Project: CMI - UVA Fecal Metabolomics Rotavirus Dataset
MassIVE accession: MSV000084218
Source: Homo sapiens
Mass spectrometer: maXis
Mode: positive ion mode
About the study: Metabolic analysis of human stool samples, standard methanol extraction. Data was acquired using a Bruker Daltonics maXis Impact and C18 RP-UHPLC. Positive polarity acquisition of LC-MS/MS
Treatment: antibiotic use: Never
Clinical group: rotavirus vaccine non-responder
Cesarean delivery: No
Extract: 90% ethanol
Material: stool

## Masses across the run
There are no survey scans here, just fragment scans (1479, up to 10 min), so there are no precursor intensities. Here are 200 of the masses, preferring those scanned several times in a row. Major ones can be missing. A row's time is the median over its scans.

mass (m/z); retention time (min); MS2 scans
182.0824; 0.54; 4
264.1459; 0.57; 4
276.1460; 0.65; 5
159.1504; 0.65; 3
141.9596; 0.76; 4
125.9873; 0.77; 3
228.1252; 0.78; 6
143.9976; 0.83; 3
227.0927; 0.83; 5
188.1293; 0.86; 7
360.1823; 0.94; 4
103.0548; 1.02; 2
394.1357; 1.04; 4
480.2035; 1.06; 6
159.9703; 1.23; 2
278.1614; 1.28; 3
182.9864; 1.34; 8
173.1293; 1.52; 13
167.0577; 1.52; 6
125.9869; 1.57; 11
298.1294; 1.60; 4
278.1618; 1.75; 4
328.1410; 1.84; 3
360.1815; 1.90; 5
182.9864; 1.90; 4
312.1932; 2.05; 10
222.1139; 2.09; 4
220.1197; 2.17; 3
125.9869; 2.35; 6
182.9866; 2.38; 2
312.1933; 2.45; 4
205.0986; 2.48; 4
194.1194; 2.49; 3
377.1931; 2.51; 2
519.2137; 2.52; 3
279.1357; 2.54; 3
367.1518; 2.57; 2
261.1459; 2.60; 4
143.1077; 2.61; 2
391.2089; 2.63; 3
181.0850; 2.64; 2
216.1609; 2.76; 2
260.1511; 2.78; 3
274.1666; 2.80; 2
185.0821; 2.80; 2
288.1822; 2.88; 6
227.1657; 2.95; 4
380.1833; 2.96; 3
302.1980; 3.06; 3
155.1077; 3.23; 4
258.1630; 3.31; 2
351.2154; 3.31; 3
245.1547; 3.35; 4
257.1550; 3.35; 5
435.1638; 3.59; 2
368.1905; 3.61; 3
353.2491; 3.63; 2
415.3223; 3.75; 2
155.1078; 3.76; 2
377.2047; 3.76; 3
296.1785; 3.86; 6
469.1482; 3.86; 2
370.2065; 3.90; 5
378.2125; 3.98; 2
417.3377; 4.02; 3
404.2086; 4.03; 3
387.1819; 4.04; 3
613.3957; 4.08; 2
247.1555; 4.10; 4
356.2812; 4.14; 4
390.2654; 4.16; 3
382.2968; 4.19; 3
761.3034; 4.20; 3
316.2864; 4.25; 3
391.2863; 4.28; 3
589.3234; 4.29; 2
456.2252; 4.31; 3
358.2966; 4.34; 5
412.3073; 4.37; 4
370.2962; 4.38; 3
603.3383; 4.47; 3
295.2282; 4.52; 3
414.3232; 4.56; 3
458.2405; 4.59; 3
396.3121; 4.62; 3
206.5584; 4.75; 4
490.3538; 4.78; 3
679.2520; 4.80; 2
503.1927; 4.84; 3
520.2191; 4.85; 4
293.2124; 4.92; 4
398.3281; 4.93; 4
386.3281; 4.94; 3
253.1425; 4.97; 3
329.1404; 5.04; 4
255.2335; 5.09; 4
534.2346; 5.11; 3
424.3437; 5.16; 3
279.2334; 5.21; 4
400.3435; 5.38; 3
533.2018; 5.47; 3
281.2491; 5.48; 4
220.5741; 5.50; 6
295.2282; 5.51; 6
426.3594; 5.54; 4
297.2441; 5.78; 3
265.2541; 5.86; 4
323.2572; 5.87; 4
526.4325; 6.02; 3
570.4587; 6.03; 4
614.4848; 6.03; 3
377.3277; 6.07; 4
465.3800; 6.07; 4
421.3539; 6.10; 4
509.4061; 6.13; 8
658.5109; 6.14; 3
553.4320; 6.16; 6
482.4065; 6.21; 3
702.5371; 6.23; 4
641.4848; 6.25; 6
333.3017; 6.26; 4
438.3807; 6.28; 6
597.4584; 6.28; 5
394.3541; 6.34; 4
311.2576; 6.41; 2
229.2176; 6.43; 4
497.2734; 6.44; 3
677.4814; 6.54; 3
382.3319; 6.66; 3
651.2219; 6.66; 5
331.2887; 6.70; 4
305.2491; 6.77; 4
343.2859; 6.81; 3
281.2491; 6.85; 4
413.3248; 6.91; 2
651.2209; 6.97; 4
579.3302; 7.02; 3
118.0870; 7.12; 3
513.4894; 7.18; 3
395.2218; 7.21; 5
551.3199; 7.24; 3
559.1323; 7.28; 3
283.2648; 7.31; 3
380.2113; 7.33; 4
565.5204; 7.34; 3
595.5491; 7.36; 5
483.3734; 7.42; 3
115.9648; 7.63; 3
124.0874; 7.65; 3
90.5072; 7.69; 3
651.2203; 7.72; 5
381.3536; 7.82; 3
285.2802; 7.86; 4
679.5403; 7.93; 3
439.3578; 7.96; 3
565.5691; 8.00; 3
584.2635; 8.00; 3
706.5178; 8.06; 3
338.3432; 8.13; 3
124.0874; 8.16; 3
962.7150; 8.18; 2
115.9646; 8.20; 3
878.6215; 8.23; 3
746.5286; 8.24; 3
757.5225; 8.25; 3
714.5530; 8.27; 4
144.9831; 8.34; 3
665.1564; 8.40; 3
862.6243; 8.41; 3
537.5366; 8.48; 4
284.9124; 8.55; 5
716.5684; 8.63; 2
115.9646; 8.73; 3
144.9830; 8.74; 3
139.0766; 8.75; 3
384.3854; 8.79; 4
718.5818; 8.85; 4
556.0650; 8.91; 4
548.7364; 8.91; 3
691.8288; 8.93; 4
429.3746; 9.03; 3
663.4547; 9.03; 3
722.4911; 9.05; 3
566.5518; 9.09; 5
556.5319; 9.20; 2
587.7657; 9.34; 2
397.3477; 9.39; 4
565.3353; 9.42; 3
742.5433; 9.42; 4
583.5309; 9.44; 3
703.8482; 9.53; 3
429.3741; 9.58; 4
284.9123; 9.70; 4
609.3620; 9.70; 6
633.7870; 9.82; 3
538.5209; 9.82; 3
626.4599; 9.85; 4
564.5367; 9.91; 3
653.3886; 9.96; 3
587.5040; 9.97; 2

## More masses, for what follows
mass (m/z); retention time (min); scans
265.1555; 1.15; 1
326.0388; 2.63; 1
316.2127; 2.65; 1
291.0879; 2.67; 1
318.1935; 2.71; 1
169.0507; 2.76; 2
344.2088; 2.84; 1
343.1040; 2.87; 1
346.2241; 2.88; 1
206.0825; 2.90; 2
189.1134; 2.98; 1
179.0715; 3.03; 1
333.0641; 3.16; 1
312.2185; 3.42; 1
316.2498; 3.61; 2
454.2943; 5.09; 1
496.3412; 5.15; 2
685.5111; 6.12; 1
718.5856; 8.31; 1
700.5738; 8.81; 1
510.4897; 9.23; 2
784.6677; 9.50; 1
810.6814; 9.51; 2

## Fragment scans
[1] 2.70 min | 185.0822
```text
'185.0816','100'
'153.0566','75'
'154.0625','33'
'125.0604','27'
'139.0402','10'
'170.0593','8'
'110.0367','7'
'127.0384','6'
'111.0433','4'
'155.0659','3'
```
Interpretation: Level 2: 3,4,5-Trimethoxyphenol | C9H12O4 | [M+H]+ | COc1cc(O)cc(OC)c1OC.
Peak formulas, by exact mass:
125.0604 = C7H9O2+
139.0402 = C7H7O3+
185.0816 = C9H13O4+ precursor

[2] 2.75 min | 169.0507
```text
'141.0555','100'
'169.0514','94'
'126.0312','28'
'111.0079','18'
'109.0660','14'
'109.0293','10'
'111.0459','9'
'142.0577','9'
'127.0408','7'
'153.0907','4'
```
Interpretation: [M+H]+ of C8H8O4; best candidate, uncertain: 2,6-Dimethoxyquinone, COC1=CC(=O)C=C(OC)C1=O. Estimated probability 0.65. Likely class: Organooxygen compounds.
Ranked candidates for C8H8O4 [M+H]+:
2,6-Dimethoxyquinone, COC1=CC(=O)C=C(OC)C1=O: 65%
2,5-Dimethoxy-1,4-benzoquinone, COC1=CC(=O)C(OC)=CC1=O: 8%
4,5-dimethoxycyclohexa-3,5-diene-1,2-dione, COC1=CC(=O)C(=O)C=C1OC: 7%
3,5-dimethoxycyclohexa-3,5-diene-1,2-dione, COC1=CC(=O)C(=O)C(OC)=C1: 3%
not listed: 17%
Peak formulas, by exact mass:
109.0293 = C6H5O2+
111.0079 = C5H3O3+
126.0312 = C6H6O3+•
141.0555 = C7H9O3+
169.0514 = C8H9O4+ precursor

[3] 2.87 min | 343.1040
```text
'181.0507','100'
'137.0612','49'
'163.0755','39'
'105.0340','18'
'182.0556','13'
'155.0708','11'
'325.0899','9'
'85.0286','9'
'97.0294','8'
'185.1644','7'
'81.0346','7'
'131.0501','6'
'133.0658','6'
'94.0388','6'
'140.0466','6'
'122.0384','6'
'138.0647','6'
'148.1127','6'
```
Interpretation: Tentatively COc1cc(C(=O)OCC2OC(O)C(O)C(O)C2O)cc(OC)c1O or a related isomer (C15H20O10, [M+H-H2O]+). Estimated probability 0.51.
Ranked candidates for C15H20O10 [M+H-H2O]+:
COc1cc(C(=O)OCC2OC(O)C(O)C(O)C2O)cc(OC)c1O: 31%
Benzoic acid + 1O, 2MeO, O-Hex, COc1cc(C(=O)OC2OC(CO)C(O)C(O)C2O)cc(OC)c1O: 9%
Glucosyringic acid, COc1cc(C(=O)O)cc(OC)c1OC1OC(CO)C(O)C(O)C1O: 7%
COc1cc(C(=O)OC2C(O)OC(CO)C(O)C2O)cc(OC)c1O: 3%
not listed: 50%
Peak formulas, by exact mass:
81.0346 = C5H5O+
85.0286 = C4H5O2+
97.0294 = C5H5O2+
105.0340 = C7H5O+
131.0501 = C9H7O+
133.0658 = C9H9O+
137.0612 = C8H9O2+
155.0708 = C8H11O3+
163.0755 = C10H11O2+
181.0507 = C9H9O4+

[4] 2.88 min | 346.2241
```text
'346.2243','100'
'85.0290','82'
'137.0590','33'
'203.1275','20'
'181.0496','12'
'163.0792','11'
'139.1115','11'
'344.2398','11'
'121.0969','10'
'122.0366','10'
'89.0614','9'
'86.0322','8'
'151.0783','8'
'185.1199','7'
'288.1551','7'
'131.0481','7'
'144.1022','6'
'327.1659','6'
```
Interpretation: Fragments are those of a acylcarnitine. Mass fits CAR 10:1;O2, C17H31NO6, as [M+H]+. Only the carbons, unsaturation and extra oxygens of the chain are known.
Peak formulas, by exact mass:
85.0290 = C4H5O2+
122.0366 = C7H6O2+•
139.1115 = C9H15O+
144.1022 = C7H14NO2+
181.0496 = C9H9O4+
346.2243 = C17H32NO6+ precursor

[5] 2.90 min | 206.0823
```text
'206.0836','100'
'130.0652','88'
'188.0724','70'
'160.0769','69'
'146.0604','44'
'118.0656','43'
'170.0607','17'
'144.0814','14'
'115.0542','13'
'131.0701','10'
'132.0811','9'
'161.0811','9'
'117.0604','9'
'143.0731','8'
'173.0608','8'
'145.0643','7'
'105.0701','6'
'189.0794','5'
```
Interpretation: Level 2: Indolelactic acid | C11H11NO3 | [M+H]+ | O=C(O)C(O)Cc1c[nH]c2ccccc12. Compound class: Organoheterocyclic compounds > Indoles and derivatives.
Peak formulas, by exact mass:
115.0542 = C9H7+
118.0656 = C8H8N+
130.0652 = C9H8N+ indolylmethyl (quinolinium)
132.0811 = C9H10N+
144.0814 = C10H10N+
146.0604 = C9H8NO+
160.0769 = C10H10NO+
170.0607 = C11H8NO+
188.0724 = C11H10NO2+
206.0836 = C11H12NO3+ precursor

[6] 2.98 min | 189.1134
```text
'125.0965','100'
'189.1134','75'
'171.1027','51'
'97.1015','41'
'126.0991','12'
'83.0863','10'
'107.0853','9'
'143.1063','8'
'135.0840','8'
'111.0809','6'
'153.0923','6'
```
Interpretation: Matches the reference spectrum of Azelaic acid. Formula C9H16O4, ion [M+H]+, structure C(=O)(O)CCCCCCCC(=O)O. Lipid shorthand: FA 9:1;O2.
Peak formulas, by exact mass:
83.0863 = C6H11+
97.1015 = C7H13+
107.0853 = C8H11+
125.0965 = C8H13O+
153.0923 = C9H13O2+
171.1027 = C9H15O3+
189.1134 = C9H17O4+ precursor

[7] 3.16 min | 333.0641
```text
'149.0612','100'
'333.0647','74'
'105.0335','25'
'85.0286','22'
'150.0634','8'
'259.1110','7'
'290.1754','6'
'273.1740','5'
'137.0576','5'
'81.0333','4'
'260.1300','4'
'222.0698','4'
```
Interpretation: [M+Na]+ of C12H14N4O4S; best candidate, uncertain: Sulfadimethoxine, COc1cc(NS(=O)(=O)c2ccc(N)cc2)nc(OC)n1. Estimated probability 0.54. Likely class: Benzene and substituted derivatives. This ion alone may not settle the call.
Peak formulas, by exact mass:
81.0333 = C5H5O+
85.0286 = C4H5O2+
105.0335 = C7H5O+
137.0576 = C6H10NaO2+
149.0612 = C9H9O2+
222.0698 = C10H12N3OS+
333.0647 = C12H14N4NaO4S+ precursor

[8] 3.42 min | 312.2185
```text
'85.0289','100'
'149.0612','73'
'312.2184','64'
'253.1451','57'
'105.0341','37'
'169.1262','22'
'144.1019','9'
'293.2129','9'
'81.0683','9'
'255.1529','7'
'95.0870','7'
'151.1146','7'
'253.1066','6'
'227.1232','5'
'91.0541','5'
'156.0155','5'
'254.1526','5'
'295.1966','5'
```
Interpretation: [M+H]+ of CAR 10:2, C17H29NO4 (rule-based lipid annotation). Double-bond position and branching are not determined.
Peak formulas, by exact mass:
85.0289 = C4H5O2+
91.0541 = C7H7+
95.0870 = C7H11+
105.0341 = C7H5O+
144.1019 = C7H14NO2+
149.0612 = C9H9O2+
253.1451 = C14H21O4+
312.2184 = C17H30NO4+ precursor

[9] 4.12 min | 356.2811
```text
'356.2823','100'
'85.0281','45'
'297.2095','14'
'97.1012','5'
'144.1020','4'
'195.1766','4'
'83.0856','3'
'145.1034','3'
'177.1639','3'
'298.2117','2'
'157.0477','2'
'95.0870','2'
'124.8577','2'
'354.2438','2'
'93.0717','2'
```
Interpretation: [M+H]+ of CAR 13:1, C20H37NO4 (rule-based lipid annotation).
Peak formulas, by exact mass:
83.0856 = C6H11+
85.0281 = C4H5O2+
95.0870 = C7H11+
97.1012 = C7H13+
144.1020 = C7H14NO2+
177.1639 = C13H21+
356.2823 = C20H38NO4+ precursor

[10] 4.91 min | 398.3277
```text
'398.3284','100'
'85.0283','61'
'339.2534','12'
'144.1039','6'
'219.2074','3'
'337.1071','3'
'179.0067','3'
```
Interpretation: Fragments are those of a acylcarnitine. Mass fits CAR 16:1, C23H43NO4, as [M+H]+. Double-bond position and branching are not determined.
Peak formulas, by exact mass:
85.0283 = C4H5O2+
339.2534 = C20H35O4+
398.3284 = C23H44NO4+ precursor

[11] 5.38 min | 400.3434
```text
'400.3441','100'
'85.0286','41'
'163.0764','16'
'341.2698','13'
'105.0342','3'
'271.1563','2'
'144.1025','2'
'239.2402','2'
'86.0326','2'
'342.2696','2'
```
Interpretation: Fragments are those of a acylcarnitine. Mass fits CAR 16:0, C23H45NO4, as [M+H]+. The spectrum gives chain length, not branching or attachment site.
Peak formulas, by exact mass:
85.0286 = C4H5O2+
105.0342 = C7H5O+
144.1025 = C7H14NO2+
163.0764 = C10H11O2+
341.2698 = C20H37O4+
400.3441 = C23H46NO4+ precursor

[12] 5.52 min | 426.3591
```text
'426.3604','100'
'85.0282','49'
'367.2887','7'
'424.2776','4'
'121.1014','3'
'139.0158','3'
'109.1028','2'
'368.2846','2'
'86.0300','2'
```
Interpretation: [M+H]+ of CAR 18:1, C25H47NO4 (rule-based lipid annotation).
Peak formulas, by exact mass:
85.0282 = C4H5O2+
121.1014 = C9H13+
426.3604 = C25H48NO4+ precursor

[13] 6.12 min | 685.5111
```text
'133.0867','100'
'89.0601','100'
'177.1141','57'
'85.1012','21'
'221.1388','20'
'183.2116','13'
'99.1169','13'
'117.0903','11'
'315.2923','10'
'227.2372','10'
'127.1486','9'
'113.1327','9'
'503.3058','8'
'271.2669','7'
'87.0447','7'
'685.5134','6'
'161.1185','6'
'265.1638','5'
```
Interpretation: Tentatively CCCCCCCCCCCCCOCCOCCOCCOCCOCCOCCOCCOCCOCCOCCOCCO or a related isomer (C35H72O12, [M+H]+). Estimated probability 0.51. Likely class: Organooxygen compounds.
Ranked candidates for C35H72O12 [M+H]+:
CCCCCCCCCCCCCOCCOCCOCCOCCOCCOCCOCCOCCOCCOCCOCCO: 37%
CC(C)CCCCCCCCCCOCCOCCOCCOCCOCCOCCOCCOCCOCCOCCOCCO: 4%
not listed: 59%
Peak formulas, by exact mass:
85.1012 = C6H13+
87.0447 = C4H7O2+
89.0601 = C4H9O2+
99.1169 = C7H15+
113.1327 = C8H17+
127.1486 = C9H19+
133.0867 = C6H13O3+
161.1185 = C8H17O3+
183.2116 = C13H27+
221.1388 = C10H21O5+
227.2372 = C15H31O+
315.2923 = C19H39O3+
685.5134 = C35H73O12+ precursor

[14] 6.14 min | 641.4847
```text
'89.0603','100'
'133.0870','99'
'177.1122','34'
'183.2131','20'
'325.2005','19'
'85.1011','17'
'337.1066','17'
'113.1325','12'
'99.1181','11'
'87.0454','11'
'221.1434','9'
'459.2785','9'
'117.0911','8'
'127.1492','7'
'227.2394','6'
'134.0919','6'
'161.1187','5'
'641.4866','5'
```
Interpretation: Tentatively C13-Alcohol-10-ethoxylate, CCCCCCCCCCCCCOCCOCCOCCOCCOCCOCCOCCOCCOCCOCCO or a related isomer (C33H68O11, [M+H]+). Estimated probability 0.51.
Ranked candidates for C33H68O11 [M+H]+:
C13-Alcohol-10-ethoxylate, CCCCCCCCCCCCCOCCOCCOCCOCCOCCOCCOCCOCCOCCOCCO: 34%
CC(C)CCCCCCCCCCOCCOCCOCCOCCOCCOCCOCCOCCOCCOCCO: 3%
not listed: 63%
Peak formulas, by exact mass:
85.1011 = C6H13+
87.0454 = C4H7O2+
89.0603 = C4H9O2+
99.1181 = C7H15+
113.1325 = C8H17+
117.0911 = C6H13O2+
127.1492 = C9H19+
133.0870 = C6H13O3+
161.1187 = C8H17O3+
177.1122 = C8H17O4+
227.2394 = C15H31O+
641.4866 = C33H69O11+ precursor

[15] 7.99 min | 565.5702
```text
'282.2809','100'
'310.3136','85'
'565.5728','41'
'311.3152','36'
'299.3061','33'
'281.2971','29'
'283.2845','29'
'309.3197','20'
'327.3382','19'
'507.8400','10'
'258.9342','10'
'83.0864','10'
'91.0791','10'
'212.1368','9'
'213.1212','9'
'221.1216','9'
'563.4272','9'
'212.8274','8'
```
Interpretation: [M+H]+ of C36H72N2O2; probably N-[2-(hexadecanoylamino)ethyl]octadecanamide, CCCCCCCCCCCCCCCCCC(=O)NCCNC(=O)CCCCCCCCCCCCCCC or a near isomer. Estimated probability 0.71.
Peak formulas, by exact mass:
83.0864 = C6H11+
281.2971 = C18H37N2+
282.2809 = C18H36NO+
299.3061 = C18H39N2O+
310.3136 = C20H40NO+
327.3382 = C20H43N2O+
565.5728 = C36H73N2O2+ precursor

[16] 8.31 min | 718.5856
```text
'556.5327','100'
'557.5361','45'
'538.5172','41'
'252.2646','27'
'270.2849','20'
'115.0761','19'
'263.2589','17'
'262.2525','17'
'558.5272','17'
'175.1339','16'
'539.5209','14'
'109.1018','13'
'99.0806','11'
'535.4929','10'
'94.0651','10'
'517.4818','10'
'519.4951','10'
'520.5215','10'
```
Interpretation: Probably HexCer 34:0;O3, C40H79NO9, as [M+H]+. Estimated probability 0.75.
Peak formulas, by exact mass:
94.0651 = C6H8N+
99.0806 = C6H11O+
109.1018 = C8H13+
115.0761 = C6H11O2+
175.1339 = C9H19O3+
556.5327 = C34H70NO4+
558.5272 = C37H68NO2+

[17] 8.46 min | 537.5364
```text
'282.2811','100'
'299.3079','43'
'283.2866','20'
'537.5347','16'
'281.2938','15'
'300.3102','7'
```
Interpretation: Tentatively N-[2-(hexadecanoylamino)ethyl]hexadecanamide, CCCCCCCCCCCCCCCC(=O)NCCNC(=O)CCCCCCCCCCCCCCC or a related isomer (C34H68N2O2, [M+H]+). Estimated probability 0.63. Likely class: Fatty Acyls. This scan alone may not settle the call.
Peak formulas, by exact mass:
282.2811 = C18H36NO+
299.3079 = C18H39N2O+
537.5347 = C34H69N2O2+ precursor

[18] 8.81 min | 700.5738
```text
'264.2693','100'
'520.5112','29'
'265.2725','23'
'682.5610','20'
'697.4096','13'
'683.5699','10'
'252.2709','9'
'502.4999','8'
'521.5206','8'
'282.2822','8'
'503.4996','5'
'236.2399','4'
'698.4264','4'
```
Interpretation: Lipid: HexCer 18:1;O2/16:0 (C40H77NO8, [M+H]+).
Peak formulas, by exact mass:
252.2709 = C17H34N+
264.2693 = C18H34N+
502.4999 = C34H64NO+
520.5112 = C34H66NO2+

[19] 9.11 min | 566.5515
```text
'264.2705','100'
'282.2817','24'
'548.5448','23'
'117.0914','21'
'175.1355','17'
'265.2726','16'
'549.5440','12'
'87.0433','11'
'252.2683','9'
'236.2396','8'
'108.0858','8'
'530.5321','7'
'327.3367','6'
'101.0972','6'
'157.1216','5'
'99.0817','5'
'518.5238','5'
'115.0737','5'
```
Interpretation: The fragments point to ceramide: Cer 18:1;O2/18:0, C36H71NO3, [M+H]+. Double-bond positions are not determined.
Peak formulas, by exact mass:
99.0817 = C6H11O+
101.0972 = C6H13O+
117.0914 = C6H13O2+
175.1355 = C12H17N+•
236.2396 = C16H30N+
264.2705 = C18H34N+
282.2817 = C18H36NO+
530.5321 = C36H68NO+
548.5448 = C36H70NO2+

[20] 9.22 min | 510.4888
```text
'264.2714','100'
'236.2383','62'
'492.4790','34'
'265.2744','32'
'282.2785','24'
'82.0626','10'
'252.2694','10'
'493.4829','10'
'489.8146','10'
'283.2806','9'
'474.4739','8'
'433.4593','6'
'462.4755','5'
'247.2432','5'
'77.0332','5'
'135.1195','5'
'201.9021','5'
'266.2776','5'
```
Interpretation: Fragments are those of a ceramide. Mass fits Cer 32:1;O2, C32H63NO3, as [M+H]+.
Peak formulas, by exact mass:
236.2383 = C16H30N+
247.2432 = C18H31+
252.2694 = C17H34N+
264.2714 = C18H34N+
492.4790 = C32H62NO2+

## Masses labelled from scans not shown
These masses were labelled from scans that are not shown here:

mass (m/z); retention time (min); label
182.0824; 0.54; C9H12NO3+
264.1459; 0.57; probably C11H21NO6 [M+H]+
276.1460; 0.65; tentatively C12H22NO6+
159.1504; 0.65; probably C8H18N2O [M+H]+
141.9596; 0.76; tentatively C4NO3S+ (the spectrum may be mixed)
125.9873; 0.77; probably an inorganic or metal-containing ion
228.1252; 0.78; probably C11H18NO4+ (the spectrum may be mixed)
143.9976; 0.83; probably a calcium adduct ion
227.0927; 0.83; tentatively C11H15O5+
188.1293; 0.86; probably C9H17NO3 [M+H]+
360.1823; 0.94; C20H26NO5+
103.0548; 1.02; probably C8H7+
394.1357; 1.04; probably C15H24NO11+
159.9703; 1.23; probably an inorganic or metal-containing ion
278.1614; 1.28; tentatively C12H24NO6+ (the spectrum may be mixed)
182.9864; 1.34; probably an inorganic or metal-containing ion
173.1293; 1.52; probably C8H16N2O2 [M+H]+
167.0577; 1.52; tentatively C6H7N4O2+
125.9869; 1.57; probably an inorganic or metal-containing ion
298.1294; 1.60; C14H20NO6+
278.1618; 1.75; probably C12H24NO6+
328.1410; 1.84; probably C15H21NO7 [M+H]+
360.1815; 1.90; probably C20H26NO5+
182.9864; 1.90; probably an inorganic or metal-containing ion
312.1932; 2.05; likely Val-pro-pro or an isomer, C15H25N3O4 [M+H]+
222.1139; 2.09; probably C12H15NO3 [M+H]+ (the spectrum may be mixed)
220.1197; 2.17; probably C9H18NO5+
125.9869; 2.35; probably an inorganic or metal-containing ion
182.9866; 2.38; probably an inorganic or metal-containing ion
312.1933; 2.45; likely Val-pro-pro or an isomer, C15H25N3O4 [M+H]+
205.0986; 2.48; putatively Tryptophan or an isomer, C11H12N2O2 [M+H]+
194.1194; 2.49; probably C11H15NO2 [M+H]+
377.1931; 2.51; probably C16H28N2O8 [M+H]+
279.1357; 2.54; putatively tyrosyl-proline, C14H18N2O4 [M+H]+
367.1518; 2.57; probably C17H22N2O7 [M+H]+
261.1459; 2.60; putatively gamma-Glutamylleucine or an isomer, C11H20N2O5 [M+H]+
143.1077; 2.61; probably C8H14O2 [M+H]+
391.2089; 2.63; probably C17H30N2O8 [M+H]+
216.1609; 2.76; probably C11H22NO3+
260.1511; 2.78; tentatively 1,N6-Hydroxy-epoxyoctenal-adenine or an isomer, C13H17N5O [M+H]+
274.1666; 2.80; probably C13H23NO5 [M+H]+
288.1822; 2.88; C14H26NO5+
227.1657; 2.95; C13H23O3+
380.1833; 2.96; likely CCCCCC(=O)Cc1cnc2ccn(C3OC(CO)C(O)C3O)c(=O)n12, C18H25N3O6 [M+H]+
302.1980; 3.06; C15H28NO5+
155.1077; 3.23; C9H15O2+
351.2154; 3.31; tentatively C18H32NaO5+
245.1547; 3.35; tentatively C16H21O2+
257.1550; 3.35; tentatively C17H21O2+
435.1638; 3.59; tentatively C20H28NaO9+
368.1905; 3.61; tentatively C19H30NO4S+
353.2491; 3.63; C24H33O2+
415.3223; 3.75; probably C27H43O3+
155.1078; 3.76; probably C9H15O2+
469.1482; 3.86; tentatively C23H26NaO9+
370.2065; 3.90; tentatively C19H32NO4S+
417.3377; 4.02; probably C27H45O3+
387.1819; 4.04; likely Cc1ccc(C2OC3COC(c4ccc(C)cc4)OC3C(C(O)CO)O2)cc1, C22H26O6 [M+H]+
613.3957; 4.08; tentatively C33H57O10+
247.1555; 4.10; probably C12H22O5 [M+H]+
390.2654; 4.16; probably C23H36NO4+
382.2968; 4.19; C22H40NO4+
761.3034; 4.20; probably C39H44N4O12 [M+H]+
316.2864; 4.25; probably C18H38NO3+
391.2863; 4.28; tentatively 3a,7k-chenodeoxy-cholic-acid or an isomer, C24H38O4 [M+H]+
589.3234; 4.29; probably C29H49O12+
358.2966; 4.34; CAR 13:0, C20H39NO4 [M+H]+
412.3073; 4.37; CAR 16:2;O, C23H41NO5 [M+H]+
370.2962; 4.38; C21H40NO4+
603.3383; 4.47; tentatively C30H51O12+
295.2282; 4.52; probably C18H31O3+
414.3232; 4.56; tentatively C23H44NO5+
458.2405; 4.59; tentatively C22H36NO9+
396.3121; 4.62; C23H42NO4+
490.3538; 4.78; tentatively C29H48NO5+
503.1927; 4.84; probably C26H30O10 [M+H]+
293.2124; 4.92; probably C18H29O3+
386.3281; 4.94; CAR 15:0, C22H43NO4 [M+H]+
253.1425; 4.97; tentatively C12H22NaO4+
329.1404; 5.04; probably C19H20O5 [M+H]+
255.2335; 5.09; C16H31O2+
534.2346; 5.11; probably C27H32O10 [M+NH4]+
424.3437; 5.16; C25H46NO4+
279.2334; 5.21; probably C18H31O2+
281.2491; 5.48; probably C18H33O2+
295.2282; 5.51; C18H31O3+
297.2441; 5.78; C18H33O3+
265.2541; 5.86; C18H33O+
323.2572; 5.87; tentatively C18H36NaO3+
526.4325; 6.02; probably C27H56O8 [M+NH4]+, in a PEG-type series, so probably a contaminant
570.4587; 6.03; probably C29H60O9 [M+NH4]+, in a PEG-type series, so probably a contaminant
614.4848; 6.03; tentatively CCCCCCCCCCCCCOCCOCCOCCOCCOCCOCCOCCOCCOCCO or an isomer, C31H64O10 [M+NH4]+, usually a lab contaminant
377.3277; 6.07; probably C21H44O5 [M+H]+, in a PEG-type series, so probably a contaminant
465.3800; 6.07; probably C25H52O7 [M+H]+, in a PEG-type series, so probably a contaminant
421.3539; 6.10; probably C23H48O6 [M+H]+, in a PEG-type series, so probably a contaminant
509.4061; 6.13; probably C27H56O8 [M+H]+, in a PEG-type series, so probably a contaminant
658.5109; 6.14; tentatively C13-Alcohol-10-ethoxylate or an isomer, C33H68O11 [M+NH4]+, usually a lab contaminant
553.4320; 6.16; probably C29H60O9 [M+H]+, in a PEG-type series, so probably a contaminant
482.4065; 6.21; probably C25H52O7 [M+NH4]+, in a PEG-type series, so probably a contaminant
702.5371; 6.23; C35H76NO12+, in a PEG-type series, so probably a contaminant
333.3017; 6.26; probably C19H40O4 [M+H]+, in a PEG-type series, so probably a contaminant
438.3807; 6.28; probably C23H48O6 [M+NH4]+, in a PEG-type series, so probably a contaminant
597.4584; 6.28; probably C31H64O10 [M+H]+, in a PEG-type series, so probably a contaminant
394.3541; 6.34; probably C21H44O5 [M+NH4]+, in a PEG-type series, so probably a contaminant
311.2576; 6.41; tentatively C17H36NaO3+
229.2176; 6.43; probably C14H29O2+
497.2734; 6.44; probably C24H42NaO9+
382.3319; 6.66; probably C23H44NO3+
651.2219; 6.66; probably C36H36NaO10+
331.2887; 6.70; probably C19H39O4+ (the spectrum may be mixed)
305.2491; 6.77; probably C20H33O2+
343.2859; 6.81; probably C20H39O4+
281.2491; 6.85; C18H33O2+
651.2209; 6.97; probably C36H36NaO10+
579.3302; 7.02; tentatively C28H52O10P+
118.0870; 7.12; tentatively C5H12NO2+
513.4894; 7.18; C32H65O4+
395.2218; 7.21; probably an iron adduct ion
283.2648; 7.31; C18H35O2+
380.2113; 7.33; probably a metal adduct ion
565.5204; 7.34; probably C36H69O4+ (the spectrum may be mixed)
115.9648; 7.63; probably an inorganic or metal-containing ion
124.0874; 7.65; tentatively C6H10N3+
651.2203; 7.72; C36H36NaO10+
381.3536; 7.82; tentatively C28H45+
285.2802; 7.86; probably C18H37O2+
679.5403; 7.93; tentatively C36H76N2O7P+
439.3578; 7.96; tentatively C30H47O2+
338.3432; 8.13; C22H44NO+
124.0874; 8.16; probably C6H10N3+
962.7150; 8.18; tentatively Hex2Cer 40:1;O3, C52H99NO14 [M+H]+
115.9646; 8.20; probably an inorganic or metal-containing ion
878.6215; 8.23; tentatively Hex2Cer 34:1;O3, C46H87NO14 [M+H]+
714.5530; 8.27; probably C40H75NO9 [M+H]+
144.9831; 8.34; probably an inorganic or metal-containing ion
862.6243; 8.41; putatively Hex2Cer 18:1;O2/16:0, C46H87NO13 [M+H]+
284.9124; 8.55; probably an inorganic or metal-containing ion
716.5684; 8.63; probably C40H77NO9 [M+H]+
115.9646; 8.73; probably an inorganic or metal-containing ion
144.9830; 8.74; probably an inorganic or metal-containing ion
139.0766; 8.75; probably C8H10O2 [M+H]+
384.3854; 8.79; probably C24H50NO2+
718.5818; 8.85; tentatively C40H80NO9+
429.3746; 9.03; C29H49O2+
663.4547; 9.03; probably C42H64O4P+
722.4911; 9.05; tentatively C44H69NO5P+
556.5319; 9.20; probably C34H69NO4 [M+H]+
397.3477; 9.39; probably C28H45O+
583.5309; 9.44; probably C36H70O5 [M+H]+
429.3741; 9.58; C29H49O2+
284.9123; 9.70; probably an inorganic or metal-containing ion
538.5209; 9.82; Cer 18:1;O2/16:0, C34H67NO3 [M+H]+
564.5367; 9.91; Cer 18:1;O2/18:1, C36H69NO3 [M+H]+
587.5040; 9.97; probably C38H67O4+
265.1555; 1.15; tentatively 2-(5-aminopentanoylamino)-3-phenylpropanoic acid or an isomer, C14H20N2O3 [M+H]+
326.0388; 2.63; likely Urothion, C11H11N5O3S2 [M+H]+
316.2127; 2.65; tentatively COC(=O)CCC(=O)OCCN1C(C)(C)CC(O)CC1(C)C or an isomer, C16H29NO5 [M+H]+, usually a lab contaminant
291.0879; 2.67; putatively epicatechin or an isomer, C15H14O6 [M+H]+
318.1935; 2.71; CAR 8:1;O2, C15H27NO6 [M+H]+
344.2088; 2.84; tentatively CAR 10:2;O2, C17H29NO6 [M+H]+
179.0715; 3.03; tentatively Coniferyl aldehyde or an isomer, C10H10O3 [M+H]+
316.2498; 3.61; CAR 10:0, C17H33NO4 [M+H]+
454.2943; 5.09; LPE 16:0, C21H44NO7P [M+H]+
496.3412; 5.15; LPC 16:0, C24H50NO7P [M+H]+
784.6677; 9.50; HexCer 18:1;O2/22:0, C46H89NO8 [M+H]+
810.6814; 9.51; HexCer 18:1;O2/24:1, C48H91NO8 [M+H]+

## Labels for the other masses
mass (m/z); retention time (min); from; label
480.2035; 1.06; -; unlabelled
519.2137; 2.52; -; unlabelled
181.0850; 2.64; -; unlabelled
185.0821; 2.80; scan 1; putatively 3,4,5-Trimethoxyphenol, C9H12O4 [M+H]+
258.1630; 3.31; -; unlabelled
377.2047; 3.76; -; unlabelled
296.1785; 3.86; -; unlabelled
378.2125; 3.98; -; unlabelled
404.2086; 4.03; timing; probably [M+NH4]+ of the molecule that gives 387.1819 (C22H26O6)
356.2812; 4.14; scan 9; CAR 13:1, C20H37NO4 [M+H]+
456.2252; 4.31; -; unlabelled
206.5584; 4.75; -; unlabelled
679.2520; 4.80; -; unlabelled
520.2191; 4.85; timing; probably [M+NH4]+ of the molecule that gives 503.1927 (C26H30O10)
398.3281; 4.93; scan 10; CAR 16:1, C23H43NO4 [M+H]+
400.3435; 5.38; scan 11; CAR 16:0, C23H45NO4 [M+H]+
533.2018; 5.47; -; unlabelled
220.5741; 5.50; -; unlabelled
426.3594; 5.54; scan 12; CAR 18:1, C25H47NO4 [M+H]+
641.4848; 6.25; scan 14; tentatively C13-Alcohol-10-ethoxylate or an isomer, C33H68O11 [M+H]+, usually a lab contaminant
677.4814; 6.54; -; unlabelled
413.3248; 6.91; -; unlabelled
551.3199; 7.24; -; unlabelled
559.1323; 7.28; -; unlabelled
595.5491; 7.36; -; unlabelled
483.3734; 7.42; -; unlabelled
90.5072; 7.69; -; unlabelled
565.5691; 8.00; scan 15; likely N-[2-(hexadecanoylamino)ethyl]octadecanamide or an isomer, C36H72N2O2 [M+H]+, usually a lab contaminant
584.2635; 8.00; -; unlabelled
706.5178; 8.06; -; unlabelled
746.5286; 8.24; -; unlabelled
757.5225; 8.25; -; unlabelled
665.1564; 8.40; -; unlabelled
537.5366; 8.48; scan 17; tentatively N-[2-(hexadecanoylamino)ethyl]hexadecanamide or an isomer, C34H68N2O2 [M+H]+, usually a lab contaminant
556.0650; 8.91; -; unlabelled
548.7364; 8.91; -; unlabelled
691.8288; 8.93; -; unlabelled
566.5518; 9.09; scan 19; Cer 18:1;O2/18:0, C36H71NO3 [M+H]+
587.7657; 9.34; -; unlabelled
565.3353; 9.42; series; likely an ethoxylated polymer, one of a series 44.026 Da apart in neutral mass
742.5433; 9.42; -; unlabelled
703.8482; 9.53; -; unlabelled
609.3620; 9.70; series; likely an ethoxylated polymer, one of a series 44.026 Da apart in neutral mass
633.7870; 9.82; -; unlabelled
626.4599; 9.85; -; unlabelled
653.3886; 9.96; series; likely an ethoxylated polymer, one of a series 44.026 Da apart in neutral mass
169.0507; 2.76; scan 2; tentatively 2,6-Dimethoxyquinone, C8H8O4 [M+H]+
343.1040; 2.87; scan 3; tentatively COc1cc(C(=O)OCC2OC(O)C(O)C(O)C2O)cc(OC)c1O or an isomer, C15H20O10 [M+H-H2O]+
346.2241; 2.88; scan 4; CAR 10:1;O2, C17H31NO6 [M+H]+
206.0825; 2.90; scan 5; putatively Indolelactic acid, C11H11NO3 [M+H]+
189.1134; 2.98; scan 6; putatively Azelaic acid, C9H16O4 [M+H]+
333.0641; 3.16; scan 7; tentatively Sulfadimethoxine, C12H14N4O4S [M+Na]+, often an added standard
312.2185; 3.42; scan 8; CAR 10:2, C17H29NO4 [M+H]+
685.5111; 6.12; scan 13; tentatively CCCCCCCCCCCCCOCCOCCOCCOCCOCCOCCOCCOCCOCCOCCOCCO or an isomer, C35H72O12 [M+H]+, usually a lab contaminant
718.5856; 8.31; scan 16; likely HexCer 34:0;O3, C40H79NO9 [M+H]+
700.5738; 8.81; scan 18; HexCer 18:1;O2/16:0, C40H77NO8 [M+H]+
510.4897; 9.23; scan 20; Cer 32:1;O2, C32H63NO3 [M+H]+

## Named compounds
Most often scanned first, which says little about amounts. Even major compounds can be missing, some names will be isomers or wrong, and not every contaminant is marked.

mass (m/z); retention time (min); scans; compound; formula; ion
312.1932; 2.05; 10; likely Val-pro-pro or an isomer; C15H25N3O4; [M+H]+
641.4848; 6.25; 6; tentatively C13-Alcohol-10-ethoxylate or an isomer, usually a lab contaminant; C33H68O11; [M+H]+
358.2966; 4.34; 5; CAR 13:0; C20H39NO4; [M+H]+
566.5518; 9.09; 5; Cer 18:1;O2/18:0; C36H71NO3; [M+H]+
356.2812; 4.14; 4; CAR 13:1; C20H37NO4; [M+H]+
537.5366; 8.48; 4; tentatively N-[2-(hexadecanoylamino)ethyl]hexadecanamide or an isomer, usually a lab contaminant; C34H68N2O2; [M+H]+
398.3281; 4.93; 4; CAR 16:1; C23H43NO4; [M+H]+
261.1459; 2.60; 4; putatively gamma-Glutamylleucine or an isomer; C11H20N2O5; [M+H]+
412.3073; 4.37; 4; CAR 16:2;O; C23H41NO5; [M+H]+
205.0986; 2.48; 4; putatively Tryptophan or an isomer; C11H12N2O2; [M+H]+
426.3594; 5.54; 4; CAR 18:1; C25H47NO4; [M+H]+
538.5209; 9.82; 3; Cer 18:1;O2/16:0; C34H67NO3; [M+H]+
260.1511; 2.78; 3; tentatively 1,N6-Hydroxy-epoxyoctenal-adenine or an isomer; C13H17N5O; [M+H]+
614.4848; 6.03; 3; tentatively CCCCCCCCCCCCCOCCOCCOCCOCCOCCOCCOCCOCCOCCO or an isomer, usually a lab contaminant; C31H64O10; [M+NH4]+
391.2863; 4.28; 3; tentatively 3a,7k-chenodeoxy-cholic-acid or an isomer; C24H38O4; [M+H]+
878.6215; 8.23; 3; tentatively Hex2Cer 34:1;O3; C46H87NO14; [M+H]+
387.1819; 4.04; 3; likely Cc1ccc(C2OC3COC(c4ccc(C)cc4)OC3C(C(O)CO)O2)cc1; C22H26O6; [M+H]+
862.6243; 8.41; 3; putatively Hex2Cer 18:1;O2/16:0; C46H87NO13; [M+H]+
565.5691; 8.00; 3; likely N-[2-(hexadecanoylamino)ethyl]octadecanamide or an isomer, usually a lab contaminant; C36H72N2O2; [M+H]+
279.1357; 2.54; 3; putatively tyrosyl-proline; C14H18N2O4; [M+H]+
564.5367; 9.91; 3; Cer 18:1;O2/18:1; C36H69NO3; [M+H]+
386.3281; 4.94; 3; CAR 15:0; C22H43NO4; [M+H]+
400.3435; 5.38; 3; CAR 16:0; C23H45NO4; [M+H]+
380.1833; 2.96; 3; likely CCCCCC(=O)Cc1cnc2ccn(C3OC(CO)C(O)C3O)c(=O)n12; C18H25N3O6; [M+H]+
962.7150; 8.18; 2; tentatively Hex2Cer 40:1;O3; C52H99NO14; [M+H]+
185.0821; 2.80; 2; putatively 3,4,5-Trimethoxyphenol; C9H12O4; [M+H]+
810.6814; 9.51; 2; HexCer 18:1;O2/24:1; C48H91NO8; [M+H]+
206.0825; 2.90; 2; putatively Indolelactic acid; C11H11NO3; [M+H]+
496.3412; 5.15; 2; LPC 16:0; C24H50NO7P; [M+H]+
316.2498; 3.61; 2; CAR 10:0; C17H33NO4; [M+H]+
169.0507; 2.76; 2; tentatively 2,6-Dimethoxyquinone; C8H8O4; [M+H]+
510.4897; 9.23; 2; Cer 32:1;O2; C32H63NO3; [M+H]+
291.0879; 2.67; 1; putatively epicatechin or an isomer; C15H14O6; [M+H]+
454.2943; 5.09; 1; LPE 16:0; C21H44NO7P; [M+H]+
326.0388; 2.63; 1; likely Urothion; C11H11N5O3S2; [M+H]+
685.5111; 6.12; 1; tentatively CCCCCCCCCCCCCOCCOCCOCCOCCOCCOCCOCCOCCOCCOCCOCCO or an isomer, usually a lab contaminant; C35H72O12; [M+H]+
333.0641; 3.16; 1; tentatively Sulfadimethoxine, often an added standard; C12H14N4O4S; [M+Na]+
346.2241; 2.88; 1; CAR 10:1;O2; C17H31NO6; [M+H]+
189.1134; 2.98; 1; putatively Azelaic acid; C9H16O4; [M+H]+
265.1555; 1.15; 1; tentatively 2-(5-aminopentanoylamino)-3-phenylpropanoic acid or an isomer; C14H20N2O3; [M+H]+
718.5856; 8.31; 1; likely HexCer 34:0;O3; C40H79NO9; [M+H]+
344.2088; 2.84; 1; tentatively CAR 10:2;O2; C17H29NO6; [M+H]+
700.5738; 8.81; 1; HexCer 18:1;O2/16:0; C40H77NO8; [M+H]+
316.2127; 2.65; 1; tentatively COC(=O)CCC(=O)OCCN1C(C)(C)CC(O)CC1(C)C or an isomer, usually a lab contaminant; C16H29NO5; [M+H]+
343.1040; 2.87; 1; tentatively COc1cc(C(=O)OCC2OC(O)C(O)C(O)C2O)cc(OC)c1O or an isomer; C15H20O10; [M+H-H2O]+
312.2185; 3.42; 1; CAR 10:2; C17H29NO4; [M+H]+
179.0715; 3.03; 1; tentatively Coniferyl aldehyde or an isomer; C10H10O3; [M+H]+
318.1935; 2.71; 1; CAR 8:1;O2; C15H27NO6; [M+H]+
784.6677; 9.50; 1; HexCer 18:1;O2/22:0; C46H89NO8; [M+H]+